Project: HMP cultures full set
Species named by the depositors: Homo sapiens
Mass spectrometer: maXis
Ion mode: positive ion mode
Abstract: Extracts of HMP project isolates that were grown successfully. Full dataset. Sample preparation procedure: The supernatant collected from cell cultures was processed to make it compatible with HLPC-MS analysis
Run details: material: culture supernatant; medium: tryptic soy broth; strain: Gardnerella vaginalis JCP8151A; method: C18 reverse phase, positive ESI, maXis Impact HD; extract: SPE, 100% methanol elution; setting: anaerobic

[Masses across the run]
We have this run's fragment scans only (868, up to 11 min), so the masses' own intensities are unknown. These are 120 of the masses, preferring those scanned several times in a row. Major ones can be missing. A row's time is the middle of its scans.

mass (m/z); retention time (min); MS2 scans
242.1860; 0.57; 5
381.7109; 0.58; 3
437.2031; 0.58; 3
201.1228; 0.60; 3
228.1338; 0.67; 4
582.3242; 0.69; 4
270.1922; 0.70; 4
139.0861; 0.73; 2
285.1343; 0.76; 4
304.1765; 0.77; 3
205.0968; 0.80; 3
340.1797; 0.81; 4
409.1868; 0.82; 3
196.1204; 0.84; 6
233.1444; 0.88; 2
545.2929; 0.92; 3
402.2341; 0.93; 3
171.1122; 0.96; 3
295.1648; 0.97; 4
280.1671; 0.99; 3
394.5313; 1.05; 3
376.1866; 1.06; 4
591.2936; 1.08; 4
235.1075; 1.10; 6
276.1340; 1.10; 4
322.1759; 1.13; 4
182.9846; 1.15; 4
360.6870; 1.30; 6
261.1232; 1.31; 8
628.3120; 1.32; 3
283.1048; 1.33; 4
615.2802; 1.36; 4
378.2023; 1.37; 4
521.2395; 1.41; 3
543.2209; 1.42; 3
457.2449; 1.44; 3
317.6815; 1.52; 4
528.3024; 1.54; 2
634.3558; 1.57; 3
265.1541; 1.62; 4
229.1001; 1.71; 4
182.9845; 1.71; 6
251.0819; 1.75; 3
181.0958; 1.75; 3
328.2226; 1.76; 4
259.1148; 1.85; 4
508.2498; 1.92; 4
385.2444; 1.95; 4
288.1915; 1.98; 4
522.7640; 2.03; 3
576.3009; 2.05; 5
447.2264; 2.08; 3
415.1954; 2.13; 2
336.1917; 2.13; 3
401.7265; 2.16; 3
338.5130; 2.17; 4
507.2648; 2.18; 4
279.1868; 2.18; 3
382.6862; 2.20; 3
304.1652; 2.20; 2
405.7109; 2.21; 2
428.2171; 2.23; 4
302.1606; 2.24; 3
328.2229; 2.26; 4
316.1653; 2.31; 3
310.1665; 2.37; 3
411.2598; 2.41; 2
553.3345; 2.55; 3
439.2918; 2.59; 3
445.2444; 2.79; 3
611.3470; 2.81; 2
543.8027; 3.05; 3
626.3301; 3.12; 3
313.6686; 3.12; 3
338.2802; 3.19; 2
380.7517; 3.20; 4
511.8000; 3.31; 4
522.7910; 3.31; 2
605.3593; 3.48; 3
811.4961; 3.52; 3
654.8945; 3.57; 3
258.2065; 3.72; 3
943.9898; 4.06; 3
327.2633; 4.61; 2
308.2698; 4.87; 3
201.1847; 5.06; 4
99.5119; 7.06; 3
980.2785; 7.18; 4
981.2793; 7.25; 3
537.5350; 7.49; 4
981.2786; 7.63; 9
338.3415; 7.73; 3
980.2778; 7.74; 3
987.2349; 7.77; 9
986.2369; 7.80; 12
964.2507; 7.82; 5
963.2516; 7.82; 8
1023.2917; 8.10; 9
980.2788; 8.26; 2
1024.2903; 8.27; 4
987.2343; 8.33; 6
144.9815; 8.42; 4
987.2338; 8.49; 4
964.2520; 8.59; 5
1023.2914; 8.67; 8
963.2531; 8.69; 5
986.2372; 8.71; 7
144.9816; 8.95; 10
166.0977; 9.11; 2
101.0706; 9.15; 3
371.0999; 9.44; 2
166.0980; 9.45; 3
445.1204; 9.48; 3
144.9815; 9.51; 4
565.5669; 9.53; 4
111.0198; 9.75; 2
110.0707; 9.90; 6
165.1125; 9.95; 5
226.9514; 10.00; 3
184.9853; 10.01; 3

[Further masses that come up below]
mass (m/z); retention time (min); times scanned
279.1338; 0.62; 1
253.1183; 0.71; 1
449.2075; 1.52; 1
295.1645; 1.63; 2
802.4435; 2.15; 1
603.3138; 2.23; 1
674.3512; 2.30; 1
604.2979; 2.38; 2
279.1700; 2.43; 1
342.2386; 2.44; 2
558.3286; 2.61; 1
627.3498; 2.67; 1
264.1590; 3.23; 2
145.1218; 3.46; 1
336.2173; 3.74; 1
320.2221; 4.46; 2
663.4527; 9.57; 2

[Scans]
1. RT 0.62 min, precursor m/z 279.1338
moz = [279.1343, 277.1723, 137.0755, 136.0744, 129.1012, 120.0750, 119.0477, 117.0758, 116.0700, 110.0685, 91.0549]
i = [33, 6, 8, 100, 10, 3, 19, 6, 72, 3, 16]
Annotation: Characteristic ions: 136.0744 tyrosine immonium, 91.0549 benzyl/tropylium. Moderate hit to tyrosyl-proline, NC(Cc1ccc(O)cc1)C(=O)N1CCCC1C(=O)O; C14H18N2O4 as [M+H]+. The formula is firmer than the structure.

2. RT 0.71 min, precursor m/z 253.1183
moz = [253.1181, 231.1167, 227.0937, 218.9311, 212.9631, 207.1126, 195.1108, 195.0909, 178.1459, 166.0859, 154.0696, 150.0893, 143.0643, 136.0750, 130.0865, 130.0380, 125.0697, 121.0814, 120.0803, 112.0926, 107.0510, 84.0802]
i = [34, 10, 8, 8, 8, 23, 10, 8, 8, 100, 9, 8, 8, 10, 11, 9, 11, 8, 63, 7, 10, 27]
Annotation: Precursor loses CH2O2 to 207.1126. Assigned ions: 166.0859 C9H12NO2+, 120.0803 C8H10N+, 84.0802 C5H10N+. Tentatively Ser-phe, NC(CO)C(=O)NC(Cc1ccccc1)C(=O)O or a related isomer (C12H16N2O4, [M+H]+). Confidence 0.58. Likely class: Carboxylic acids and derivatives.
Possible structures for C12H16N2O4 [M+H]+ (probability):
  22% Ser-phe, NC(CO)C(=O)NC(Cc1ccccc1)C(=O)O
  78% other

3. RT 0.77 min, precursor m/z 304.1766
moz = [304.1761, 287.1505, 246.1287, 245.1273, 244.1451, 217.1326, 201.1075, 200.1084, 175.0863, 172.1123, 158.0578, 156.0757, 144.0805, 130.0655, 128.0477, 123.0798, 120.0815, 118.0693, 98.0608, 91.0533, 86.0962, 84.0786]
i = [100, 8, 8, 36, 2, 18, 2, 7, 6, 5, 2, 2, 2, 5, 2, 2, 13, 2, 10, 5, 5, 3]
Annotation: Precursor loses NH3 to 287.1505. Assigned ions: 287.1505 C15H19N4O2+, 245.1273 C14H17N2O2+, 217.1326 C13H17N2O+, 175.0863 C10H11N2O+, 98.0608 C5H8NO+, 91.0533 C7H7+. Likely N=C(N)NCCCC1NC(=O)C(Cc2ccccc2)NC1=O or a close isomer (C15H21N5O2, [M+H]+). Confidence 0.77.

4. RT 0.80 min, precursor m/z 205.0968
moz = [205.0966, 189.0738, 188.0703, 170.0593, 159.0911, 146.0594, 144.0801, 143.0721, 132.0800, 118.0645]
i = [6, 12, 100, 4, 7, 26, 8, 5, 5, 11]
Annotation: Fragment formulas: 188.0703 C11H10NO2+, 159.0911 C10H11N2+, 146.0594 C9H8NO+, 144.0801 C10H10N+, 132.0800 C9H10N+, 118.0645 C8H8N+. Tryptophan, C11H12N2O2, [M+H]+, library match (level 2). SMILES c12ccccc1[nH]cc2CC(N)C(=O)O Could also be O=C(O)CNCc1c[nH]c2ccccc12.

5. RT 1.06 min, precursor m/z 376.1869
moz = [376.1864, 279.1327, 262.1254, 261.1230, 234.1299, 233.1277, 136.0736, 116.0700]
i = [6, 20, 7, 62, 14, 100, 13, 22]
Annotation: Assigned product ions: 261.1230 C14H17N2O3+, 233.1277 C13H17N2O2+, 116.0700 C5H10NO2+. Likely Pro-Tyr-Pro, O=C(NC(Cc1ccc(O)cc1)C(=O)N1CCCC1C(=O)O)C1CCCN1 or a close isomer (C19H25N3O5, [M+H]+). Confidence 0.74.

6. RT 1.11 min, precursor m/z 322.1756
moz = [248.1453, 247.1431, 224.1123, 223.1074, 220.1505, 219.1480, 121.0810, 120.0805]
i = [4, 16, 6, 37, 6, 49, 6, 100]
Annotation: Precursor loses C2H5NO2 to 247.1431. Peaks explained: 247.1431 C14H19N2O2+, 223.1074 C11H15N2O3+, 219.1480 C13H19N2O+, 120.0805 C8H10N+. Likely Val-Phe-Gly, CC(C)C(N)C(=O)NC(Cc1ccccc1)C(=O)NCC(=O)O or a close isomer (C16H23N3O4, [M+H]+). Confidence 0.79. Likely class: Polypeptides.

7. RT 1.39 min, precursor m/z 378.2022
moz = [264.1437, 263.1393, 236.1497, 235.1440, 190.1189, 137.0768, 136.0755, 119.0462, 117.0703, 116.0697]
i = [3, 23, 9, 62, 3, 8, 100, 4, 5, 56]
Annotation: Fragment formulas: 263.1393 C14H19N2O3+, 235.1440 C13H19N2O2+, 136.0755 C8H10NO+, 116.0697 C5H10NO2+. Likely Tyr-Val-Pro, CC(C)C(NC(=O)C(N)Cc1ccc(O)cc1)C(=O)N1CCCC1C(=O)O or a close isomer (C19H27N3O5, [M+H]+). Confidence 0.77. Likely class: Carboxylic acids and derivatives.

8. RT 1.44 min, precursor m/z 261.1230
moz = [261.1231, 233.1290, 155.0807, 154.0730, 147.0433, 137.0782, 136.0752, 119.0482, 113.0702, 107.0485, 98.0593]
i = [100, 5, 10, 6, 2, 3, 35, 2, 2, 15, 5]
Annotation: Fragments: 233.1290 C13H17N2O2+, 155.0807 C7H11N2O2+, 136.0752 C8H10NO+, 113.0702 C5H9N2O+, 107.0485 C7H7O+, 98.0593 C5H8NO+. Tentative: cyclo(tyrosyl-prolyl) (C14H16N2O3, [M+H]+), O=C1C(Cc2ccc(O)cc2)N=C(O)C2CCCN12, or a close isomer.

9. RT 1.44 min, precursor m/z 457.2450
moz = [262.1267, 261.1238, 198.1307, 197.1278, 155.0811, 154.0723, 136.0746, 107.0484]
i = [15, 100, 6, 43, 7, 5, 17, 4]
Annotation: Peaks explained: 261.1238 C14H17N2O3+, 197.1278 C10H17N2O2+, 155.0811 C7H11N2O2+, 136.0746 C8H10NO+, 107.0484 C7H7O+. Tentatively Mabetailiamide, CC(C)C1NC(=O)C2CCCN2C(=O)C(Cc2ccc(O)cc2)NC(=O)C2CCCN2C1=O or a related isomer (C24H32N4O5, [M+H]+). Confidence 0.59. Likely class: Carboxylic acids and derivatives.

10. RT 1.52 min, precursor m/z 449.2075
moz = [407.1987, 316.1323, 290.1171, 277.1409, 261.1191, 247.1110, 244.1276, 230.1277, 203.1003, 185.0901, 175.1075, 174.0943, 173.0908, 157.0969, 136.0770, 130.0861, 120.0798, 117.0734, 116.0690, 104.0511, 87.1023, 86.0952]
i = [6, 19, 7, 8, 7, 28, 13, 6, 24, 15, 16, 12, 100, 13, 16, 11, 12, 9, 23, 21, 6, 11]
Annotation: Tentatively CSCCC(NC(=O)C(NC(=O)C(N)C(C)O)C(C)O)C(=O)N1CCCC1C(=O)O or a related isomer (C18H32N4O7S, [M+H]+). This scan alone may not settle the call. Confidence 0.50.
Possible structures for C18H32N4O7S [M+H]+ (probability):
  21% CSCCC(NC(=O)C(NC(=O)C(N)C(C)O)C(C)O)C(=O)N1CCCC1C(=O)O
  79% other

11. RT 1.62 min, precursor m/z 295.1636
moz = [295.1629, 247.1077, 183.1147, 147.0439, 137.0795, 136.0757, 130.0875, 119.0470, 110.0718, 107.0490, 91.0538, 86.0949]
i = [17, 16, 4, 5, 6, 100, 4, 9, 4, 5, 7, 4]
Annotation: Formula C15H22N2O4, ion [M+H]+. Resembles H-Tyr-Leu-OH (O=C(O)C(CC(C)C)NC(=O)C(N)Cc1ccc(O)cc1) but not peak for peak; possibly an isomer. Could also be H-Tyr-Ile-OH (CCC(C)C(NC(=O)C(N)Cc1ccc(O)cc1)C(=O)O). Belongs to Carboxylic acids and derivatives.

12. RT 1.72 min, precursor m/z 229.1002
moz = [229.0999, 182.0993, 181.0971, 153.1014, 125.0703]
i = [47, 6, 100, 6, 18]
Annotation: Precursor loses CH4S to 181.0971. Fragments: 181.0971 C9H13N2O2+, 153.1014 C8H13N2O+, 125.0703 C6H9N2O+. Tentatively cyclo(methionylpropyl), CSCCC1NC(=O)C2CCCN2C1=O or a related isomer (C10H16N2O2S, [M+H]+). Confidence 0.60.

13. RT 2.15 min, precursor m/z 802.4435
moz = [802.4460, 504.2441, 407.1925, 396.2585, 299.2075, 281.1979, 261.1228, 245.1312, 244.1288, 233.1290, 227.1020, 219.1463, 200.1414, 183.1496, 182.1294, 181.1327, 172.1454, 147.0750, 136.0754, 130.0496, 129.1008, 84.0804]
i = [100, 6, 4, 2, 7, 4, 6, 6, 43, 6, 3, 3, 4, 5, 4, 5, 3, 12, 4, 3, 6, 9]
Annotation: Fragments: 299.2075 C14H27N4O3+, 147.0750 C5H11N2O3+, 84.0804 C5H10N+. Tentatively CC(NC(=O)C(N)CCCCN)C(=O)NC(C(=O)N1CCCC1C(=O)NC(Cc1ccc(O)cc1)C(=O)N1CCCC1C(=O)NC(CCC(N)=O)C(=O)O)C(C)C or a related isomer (C38H59N9O10, [M+H]+). Confidence 0.56. Likely class: Carboxylic acids and derivatives.

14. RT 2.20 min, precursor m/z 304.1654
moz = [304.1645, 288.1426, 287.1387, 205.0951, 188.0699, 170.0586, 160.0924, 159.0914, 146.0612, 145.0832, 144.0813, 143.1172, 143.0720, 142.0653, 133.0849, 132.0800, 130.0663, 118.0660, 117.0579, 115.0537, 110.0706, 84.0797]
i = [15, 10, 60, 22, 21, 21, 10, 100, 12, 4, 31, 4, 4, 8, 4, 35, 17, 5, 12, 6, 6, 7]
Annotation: Precursor loses NH3 to 287.1387. Fragment formulas: 287.1387 C16H19N2O3+, 159.0914 C10H11N2+. Tentatively tryptophylvaline, CC(C)C(NC(=O)C(N)Cc1c[nH]c2ccccc12)C(=O)O or a related isomer (C16H21N3O3, [M+H]+). Confidence 0.57. Likely class: Carboxylic acids and derivatives.

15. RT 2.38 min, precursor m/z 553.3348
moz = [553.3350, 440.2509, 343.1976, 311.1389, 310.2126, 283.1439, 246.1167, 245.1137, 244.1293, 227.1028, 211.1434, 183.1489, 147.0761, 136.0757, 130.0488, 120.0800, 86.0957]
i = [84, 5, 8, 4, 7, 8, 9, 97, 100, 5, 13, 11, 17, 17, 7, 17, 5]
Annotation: Tentatively CC(C)CC(N)C(=O)N1CCCC1C(=O)NC(C(=O)N1CCCC1C(=O)NC(CCC(N)=O)C(=O)O)C(C)C or a related isomer (C26H44N6O7, [M+H]+). Confidence 0.58.

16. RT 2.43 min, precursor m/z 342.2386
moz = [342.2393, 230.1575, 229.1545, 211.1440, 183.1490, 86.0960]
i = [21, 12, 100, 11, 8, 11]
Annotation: Diagnostic: 86.0960 leucine/isoleucine immonium. C17H31N3O4, seen as [M+H]+. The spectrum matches diprotin A, CCC(C)C(N)C(=O)N1CCCC1C(=O)NC(C(=O)O)C(C)CC (MSI level 2). Isomers are not excluded.

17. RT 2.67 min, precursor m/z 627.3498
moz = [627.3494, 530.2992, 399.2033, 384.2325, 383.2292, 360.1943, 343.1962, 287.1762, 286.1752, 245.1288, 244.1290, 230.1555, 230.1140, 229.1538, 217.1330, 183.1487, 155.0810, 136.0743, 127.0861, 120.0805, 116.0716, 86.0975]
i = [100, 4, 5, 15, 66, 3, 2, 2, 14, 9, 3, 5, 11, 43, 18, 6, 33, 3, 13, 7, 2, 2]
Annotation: Assigned ions: 229.1538 C11H21N2O3+, 155.0810 C7H11N2O2+. Likely Isoleucine, L-prolyl-phenylalanyl-prolylglycyl-prolyl-, CCC(C)C(NC(=O)C1CCCN1C(=O)CNC(=O)C1CCCN1C(=O)C(Cc1ccccc1)NC(=O)C1CCCN1)C(=O)O or a close isomer (C32H46N6O7, [M+H]+). Confidence 0.70. Likely class: Polypeptides.

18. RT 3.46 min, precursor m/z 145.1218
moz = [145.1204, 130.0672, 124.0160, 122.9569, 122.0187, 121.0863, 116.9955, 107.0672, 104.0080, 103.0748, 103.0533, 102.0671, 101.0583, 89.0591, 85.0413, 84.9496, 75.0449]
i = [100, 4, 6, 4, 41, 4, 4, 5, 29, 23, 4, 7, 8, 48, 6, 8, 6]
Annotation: Precursor loses C3H6 to 103.0748, C4H8 to 89.0591. Peaks explained: 103.0748 C5H11O2+, 101.0583 C5H9O2+. [M+H]+ of C8H16O2; best candidate, uncertain: octanoate, CCCCCCCC(=O)O.

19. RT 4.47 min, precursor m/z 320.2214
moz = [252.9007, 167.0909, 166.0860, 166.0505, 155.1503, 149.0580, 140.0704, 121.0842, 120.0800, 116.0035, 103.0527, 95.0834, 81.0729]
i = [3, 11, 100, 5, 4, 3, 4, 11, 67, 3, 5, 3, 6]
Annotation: Assigned ions: 166.0860 C9H12NO2+, 120.0800 C8H10N+, 103.0527 C8H7+. Likely Phe-C10:0, CCCCCCCCCC(=O)NC(Cc1ccccc1)C(=O)O (C19H29NO3, [M+H]+). Confidence 0.76. Likely class: Carboxylic acids and derivatives.
Possible structures for C19H29NO3 [M+H]+ (probability):
  76% Phe-C10:0, CCCCCCCCCC(=O)NC(Cc1ccccc1)C(=O)O
  24% other

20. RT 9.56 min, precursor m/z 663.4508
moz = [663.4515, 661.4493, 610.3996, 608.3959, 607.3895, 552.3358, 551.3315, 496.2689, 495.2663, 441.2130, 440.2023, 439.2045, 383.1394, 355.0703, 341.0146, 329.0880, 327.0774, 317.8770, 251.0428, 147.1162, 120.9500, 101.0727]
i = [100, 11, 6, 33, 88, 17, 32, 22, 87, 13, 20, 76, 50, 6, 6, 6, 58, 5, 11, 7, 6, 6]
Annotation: Fragment formulas: 607.3895 C38H56O4P+, 495.2663 C30H40O4P+. C42H63O4P, [M+H]+: Tris(2,4-di-tert-butylphenyl)phosphate or an isomer (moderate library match). C(C)(C)(C)c1cc(C(C)(C)C)ccc1OP(=O)(Oc1ccc(C(C)(C)C)cc1C(C)(C)C)Oc1ccc(C(C)(C)C)cc1C(C)(C)C. Compound class: Organic acids and derivatives / Organic phosphoric acids and derivatives.

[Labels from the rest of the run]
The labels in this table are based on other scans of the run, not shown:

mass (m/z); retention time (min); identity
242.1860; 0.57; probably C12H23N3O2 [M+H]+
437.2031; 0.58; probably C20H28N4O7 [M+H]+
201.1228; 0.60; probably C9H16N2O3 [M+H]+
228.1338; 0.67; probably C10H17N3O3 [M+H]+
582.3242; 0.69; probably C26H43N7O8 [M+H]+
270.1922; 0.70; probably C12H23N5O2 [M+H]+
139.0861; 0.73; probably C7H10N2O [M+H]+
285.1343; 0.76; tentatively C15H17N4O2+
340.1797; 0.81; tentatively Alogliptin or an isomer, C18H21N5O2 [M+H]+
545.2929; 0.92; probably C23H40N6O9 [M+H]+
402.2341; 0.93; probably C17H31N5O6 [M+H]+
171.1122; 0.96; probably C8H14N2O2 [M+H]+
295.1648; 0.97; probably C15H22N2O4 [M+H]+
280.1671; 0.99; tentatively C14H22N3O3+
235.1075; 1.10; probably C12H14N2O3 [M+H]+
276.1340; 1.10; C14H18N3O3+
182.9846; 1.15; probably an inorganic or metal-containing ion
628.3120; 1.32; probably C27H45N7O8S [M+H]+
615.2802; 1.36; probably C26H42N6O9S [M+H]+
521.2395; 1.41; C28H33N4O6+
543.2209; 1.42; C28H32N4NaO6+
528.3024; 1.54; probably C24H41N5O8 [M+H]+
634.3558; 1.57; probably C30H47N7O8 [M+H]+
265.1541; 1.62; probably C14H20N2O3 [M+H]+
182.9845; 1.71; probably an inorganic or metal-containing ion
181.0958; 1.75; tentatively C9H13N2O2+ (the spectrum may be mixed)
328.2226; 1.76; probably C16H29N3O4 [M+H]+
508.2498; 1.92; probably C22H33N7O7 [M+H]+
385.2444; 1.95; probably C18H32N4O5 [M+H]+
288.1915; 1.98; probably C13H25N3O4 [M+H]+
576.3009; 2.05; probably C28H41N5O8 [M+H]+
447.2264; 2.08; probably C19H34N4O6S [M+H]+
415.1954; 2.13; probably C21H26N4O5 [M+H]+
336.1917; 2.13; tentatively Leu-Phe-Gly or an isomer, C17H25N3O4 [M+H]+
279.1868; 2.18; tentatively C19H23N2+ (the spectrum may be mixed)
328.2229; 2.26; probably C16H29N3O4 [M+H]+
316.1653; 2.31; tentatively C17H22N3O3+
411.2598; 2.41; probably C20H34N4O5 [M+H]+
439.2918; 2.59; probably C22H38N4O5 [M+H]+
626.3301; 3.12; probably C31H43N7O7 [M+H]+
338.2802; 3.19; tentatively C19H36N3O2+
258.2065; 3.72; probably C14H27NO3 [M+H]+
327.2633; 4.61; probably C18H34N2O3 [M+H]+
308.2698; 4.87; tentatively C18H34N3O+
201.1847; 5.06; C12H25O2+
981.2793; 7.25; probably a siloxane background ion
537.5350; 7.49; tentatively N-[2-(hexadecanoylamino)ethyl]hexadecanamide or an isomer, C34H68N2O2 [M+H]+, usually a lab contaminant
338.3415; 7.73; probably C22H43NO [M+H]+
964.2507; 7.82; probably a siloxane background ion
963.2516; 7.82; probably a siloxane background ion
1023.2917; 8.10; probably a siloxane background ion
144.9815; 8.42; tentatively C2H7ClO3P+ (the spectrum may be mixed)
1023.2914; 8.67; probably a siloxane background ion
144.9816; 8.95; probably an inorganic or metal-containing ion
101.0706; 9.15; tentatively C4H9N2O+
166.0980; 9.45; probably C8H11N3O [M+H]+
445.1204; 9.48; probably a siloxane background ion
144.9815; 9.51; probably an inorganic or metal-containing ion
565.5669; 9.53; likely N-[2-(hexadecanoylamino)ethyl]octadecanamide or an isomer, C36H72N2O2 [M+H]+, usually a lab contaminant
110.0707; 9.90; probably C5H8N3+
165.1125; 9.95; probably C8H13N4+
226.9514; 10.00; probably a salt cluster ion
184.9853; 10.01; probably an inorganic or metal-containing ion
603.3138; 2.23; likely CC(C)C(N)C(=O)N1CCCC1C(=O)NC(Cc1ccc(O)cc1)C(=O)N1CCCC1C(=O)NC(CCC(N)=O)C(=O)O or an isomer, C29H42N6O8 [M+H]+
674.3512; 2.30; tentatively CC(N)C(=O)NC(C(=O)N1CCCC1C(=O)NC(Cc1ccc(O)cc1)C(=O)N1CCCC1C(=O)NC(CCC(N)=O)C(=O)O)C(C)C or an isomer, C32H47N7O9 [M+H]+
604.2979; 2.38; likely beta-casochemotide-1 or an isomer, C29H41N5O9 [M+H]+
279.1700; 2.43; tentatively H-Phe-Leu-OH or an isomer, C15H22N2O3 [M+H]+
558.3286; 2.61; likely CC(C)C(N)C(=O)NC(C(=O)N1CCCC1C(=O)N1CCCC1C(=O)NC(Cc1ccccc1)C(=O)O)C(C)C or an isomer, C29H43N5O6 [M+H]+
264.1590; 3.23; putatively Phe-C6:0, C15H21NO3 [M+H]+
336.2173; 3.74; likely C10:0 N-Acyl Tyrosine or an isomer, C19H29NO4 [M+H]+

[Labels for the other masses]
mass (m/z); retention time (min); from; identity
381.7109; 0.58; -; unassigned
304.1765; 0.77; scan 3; likely N=C(N)NCCCC1NC(=O)C(Cc2ccccc2)NC1=O or an isomer, C15H21N5O2 [M+H]+
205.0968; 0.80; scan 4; putatively Tryptophan or an isomer, C11H12N2O2 [M+H]+
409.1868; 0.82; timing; probably [2M+H]+ of the molecule that gives 205.0968 (putatively Tryptophan or an isomer)
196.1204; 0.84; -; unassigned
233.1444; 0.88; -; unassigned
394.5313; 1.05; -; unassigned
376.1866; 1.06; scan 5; likely Pro-Tyr-Pro or an isomer, C19H25N3O5 [M+H]+
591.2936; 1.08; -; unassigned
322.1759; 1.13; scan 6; likely Val-Phe-Gly or an isomer, C16H23N3O4 [M+H]+
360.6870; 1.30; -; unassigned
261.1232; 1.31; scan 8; tentatively cyclo(tyrosyl-prolyl) or an isomer, C14H16N2O3 [M+H]+
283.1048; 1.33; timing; probably [M+Na]+ of the molecule that gives 261.1232 (tentatively cyclo(tyrosyl-prolyl) or an isomer)
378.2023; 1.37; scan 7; likely Tyr-Val-Pro or an isomer, C19H27N3O5 [M+H]+
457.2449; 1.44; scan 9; tentatively Mabetailiamide or an isomer, C24H32N4O5 [M+H]+
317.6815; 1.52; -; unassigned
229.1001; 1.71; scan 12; tentatively cyclo(methionylpropyl) or an isomer, C10H16N2O2S [M+H]+
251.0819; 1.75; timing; probably [M+Na]+ of the molecule that gives 229.1001 (tentatively cyclo(methionylpropyl) or an isomer)
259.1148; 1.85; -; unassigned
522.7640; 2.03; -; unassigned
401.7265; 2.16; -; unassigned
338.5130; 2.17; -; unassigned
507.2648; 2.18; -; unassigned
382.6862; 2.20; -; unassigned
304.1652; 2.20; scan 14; tentatively tryptophylvaline or an isomer, C16H21N3O3 [M+H]+
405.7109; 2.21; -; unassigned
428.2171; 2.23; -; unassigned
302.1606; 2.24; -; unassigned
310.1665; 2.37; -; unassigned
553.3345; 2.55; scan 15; tentatively CC(C)CC(N)C(=O)N1CCCC1C(=O)NC(C(=O)N1CCCC1C(=O)NC(CCC(N)=O)C(=O)O)C(C)C or an isomer, C26H44N6O7 [M+H]+
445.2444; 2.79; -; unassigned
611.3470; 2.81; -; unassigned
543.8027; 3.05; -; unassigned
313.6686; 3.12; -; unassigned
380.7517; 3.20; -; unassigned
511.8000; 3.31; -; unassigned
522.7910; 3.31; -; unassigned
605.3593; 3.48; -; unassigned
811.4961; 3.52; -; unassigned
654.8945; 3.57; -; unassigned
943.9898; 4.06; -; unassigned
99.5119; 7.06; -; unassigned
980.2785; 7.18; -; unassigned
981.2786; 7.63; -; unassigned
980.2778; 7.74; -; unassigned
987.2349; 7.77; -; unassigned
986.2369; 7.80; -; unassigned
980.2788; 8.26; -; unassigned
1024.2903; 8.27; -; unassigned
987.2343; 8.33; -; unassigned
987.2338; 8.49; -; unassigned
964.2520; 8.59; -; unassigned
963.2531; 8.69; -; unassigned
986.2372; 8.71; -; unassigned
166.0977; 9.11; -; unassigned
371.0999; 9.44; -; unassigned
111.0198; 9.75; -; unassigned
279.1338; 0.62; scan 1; tentatively tyrosyl-proline or an isomer, C14H18N2O4 [M+H]+
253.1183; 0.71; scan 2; tentatively Ser-phe or an isomer, C12H16N2O4 [M+H]+
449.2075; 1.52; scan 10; tentatively CSCCC(NC(=O)C(NC(=O)C(N)C(C)O)C(C)O)C(=O)N1CCCC1C(=O)O or an isomer, C18H32N4O7S [M+H]+
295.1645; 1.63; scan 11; tentatively H-Tyr-Leu-OH or an isomer, C15H22N2O4 [M+H]+
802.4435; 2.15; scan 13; tentatively CC(NC(=O)C(N)CCCCN)C(=O)NC(C(=O)N1CCCC1C(=O)NC(Cc1ccc(O)cc1)C(=O)N1CCCC1C(=O)NC(CCC(N)=O)C(=O)O)C(C)C or an isomer, C38H59N9O10 [M+H]+
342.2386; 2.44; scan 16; putatively diprotin A or an isomer, C17H31N3O4 [M+H]+
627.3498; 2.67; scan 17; likely Isoleucine, L-prolyl-phenylalanyl-prolylglycyl-prolyl- or an isomer, C32H46N6O7 [M+H]+
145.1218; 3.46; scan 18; tentatively octanoate, C8H16O2 [M+H]+
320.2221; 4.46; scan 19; likely Phe-C10:0, C19H29NO3 [M+H]+
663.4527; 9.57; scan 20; tentatively Tris(2,4-di-tert-butylphenyl)phosphate or an isomer, C42H63O4P [M+H]+, usually a lab contaminant

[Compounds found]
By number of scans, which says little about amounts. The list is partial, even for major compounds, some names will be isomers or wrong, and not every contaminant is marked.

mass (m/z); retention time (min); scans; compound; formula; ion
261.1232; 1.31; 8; tentatively cyclo(tyrosyl-prolyl) or an isomer; C14H16N2O3; [M+H]+
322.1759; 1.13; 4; likely Val-Phe-Gly or an isomer; C16H23N3O4; [M+H]+
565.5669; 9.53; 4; likely N-[2-(hexadecanoylamino)ethyl]octadecanamide or an isomer, usually a lab contaminant; C36H72N2O2; [M+H]+
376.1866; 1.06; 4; likely Pro-Tyr-Pro or an isomer; C19H25N3O5; [M+H]+
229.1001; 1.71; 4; tentatively cyclo(methionylpropyl) or an isomer; C10H16N2O2S; [M+H]+
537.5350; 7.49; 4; tentatively N-[2-(hexadecanoylamino)ethyl]hexadecanamide or an isomer, usually a lab contaminant; C34H68N2O2; [M+H]+
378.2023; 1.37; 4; likely Tyr-Val-Pro or an isomer; C19H27N3O5; [M+H]+
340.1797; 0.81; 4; tentatively Alogliptin or an isomer; C18H21N5O2; [M+H]+
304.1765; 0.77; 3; likely N=C(N)NCCCC1NC(=O)C(Cc2ccccc2)NC1=O or an isomer; C15H21N5O2; [M+H]+
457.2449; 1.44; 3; tentatively Mabetailiamide or an isomer; C24H32N4O5; [M+H]+
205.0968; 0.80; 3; putatively Tryptophan or an isomer; C11H12N2O2; [M+H]+
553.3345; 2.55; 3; tentatively CC(C)CC(N)C(=O)N1CCCC1C(=O)NC(C(=O)N1CCCC1C(=O)NC(CCC(N)=O)C(=O)O)C(C)C or an isomer; C26H44N6O7; [M+H]+
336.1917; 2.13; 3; tentatively Leu-Phe-Gly or an isomer; C17H25N3O4; [M+H]+
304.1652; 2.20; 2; tentatively tryptophylvaline or an isomer; C16H21N3O3; [M+H]+
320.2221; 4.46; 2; likely Phe-C10:0; C19H29NO3; [M+H]+
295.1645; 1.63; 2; tentatively H-Tyr-Leu-OH or an isomer; C15H22N2O4; [M+H]+
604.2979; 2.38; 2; likely beta-casochemotide-1 or an isomer; C29H41N5O9; [M+H]+
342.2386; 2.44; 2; putatively diprotin A or an isomer; C17H31N3O4; [M+H]+
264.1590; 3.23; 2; putatively Phe-C6:0; C15H21NO3; [M+H]+
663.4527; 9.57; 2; tentatively Tris(2,4-di-tert-butylphenyl)phosphate or an isomer, usually a lab contaminant; C42H63O4P; [M+H]+
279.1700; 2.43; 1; tentatively H-Phe-Leu-OH or an isomer; C15H22N2O3; [M+H]+
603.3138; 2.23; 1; likely CC(C)C(N)C(=O)N1CCCC1C(=O)NC(Cc1ccc(O)cc1)C(=O)N1CCCC1C(=O)NC(CCC(N)=O)C(=O)O or an isomer; C29H42N6O8; [M+H]+
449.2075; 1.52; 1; tentatively CSCCC(NC(=O)C(NC(=O)C(N)C(C)O)C(C)O)C(=O)N1CCCC1C(=O)O or an isomer; C18H32N4O7S; [M+H]+
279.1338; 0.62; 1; tentatively tyrosyl-proline or an isomer; C14H18N2O4; [M+H]+
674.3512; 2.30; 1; tentatively CC(N)C(=O)NC(C(=O)N1CCCC1C(=O)NC(Cc1ccc(O)cc1)C(=O)N1CCCC1C(=O)NC(CCC(N)=O)C(=O)O)C(C)C or an isomer; C32H47N7O9; [M+H]+
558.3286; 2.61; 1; likely CC(C)C(N)C(=O)NC(C(=O)N1CCCC1C(=O)N1CCCC1C(=O)NC(Cc1ccccc1)C(=O)O)C(C)C or an isomer; C29H43N5O6; [M+H]+
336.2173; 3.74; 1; likely C10:0 N-Acyl Tyrosine or an isomer; C19H29NO4; [M+H]+
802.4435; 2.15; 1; tentatively CC(NC(=O)C(N)CCCCN)C(=O)NC(C(=O)N1CCCC1C(=O)NC(Cc1ccc(O)cc1)C(=O)N1CCCC1C(=O)NC(CCC(N)=O)C(=O)O)C(C)C or an isomer; C38H59N9O10; [M+H]+
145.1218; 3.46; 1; tentatively octanoate; C8H16O2; [M+H]+
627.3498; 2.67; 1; likely Isoleucine, L-prolyl-phenylalanyl-prolylglycyl-prolyl- or an isomer; C32H46N6O7; [M+H]+
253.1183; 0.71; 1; tentatively Ser-phe or an isomer; C12H16N2O4; [M+H]+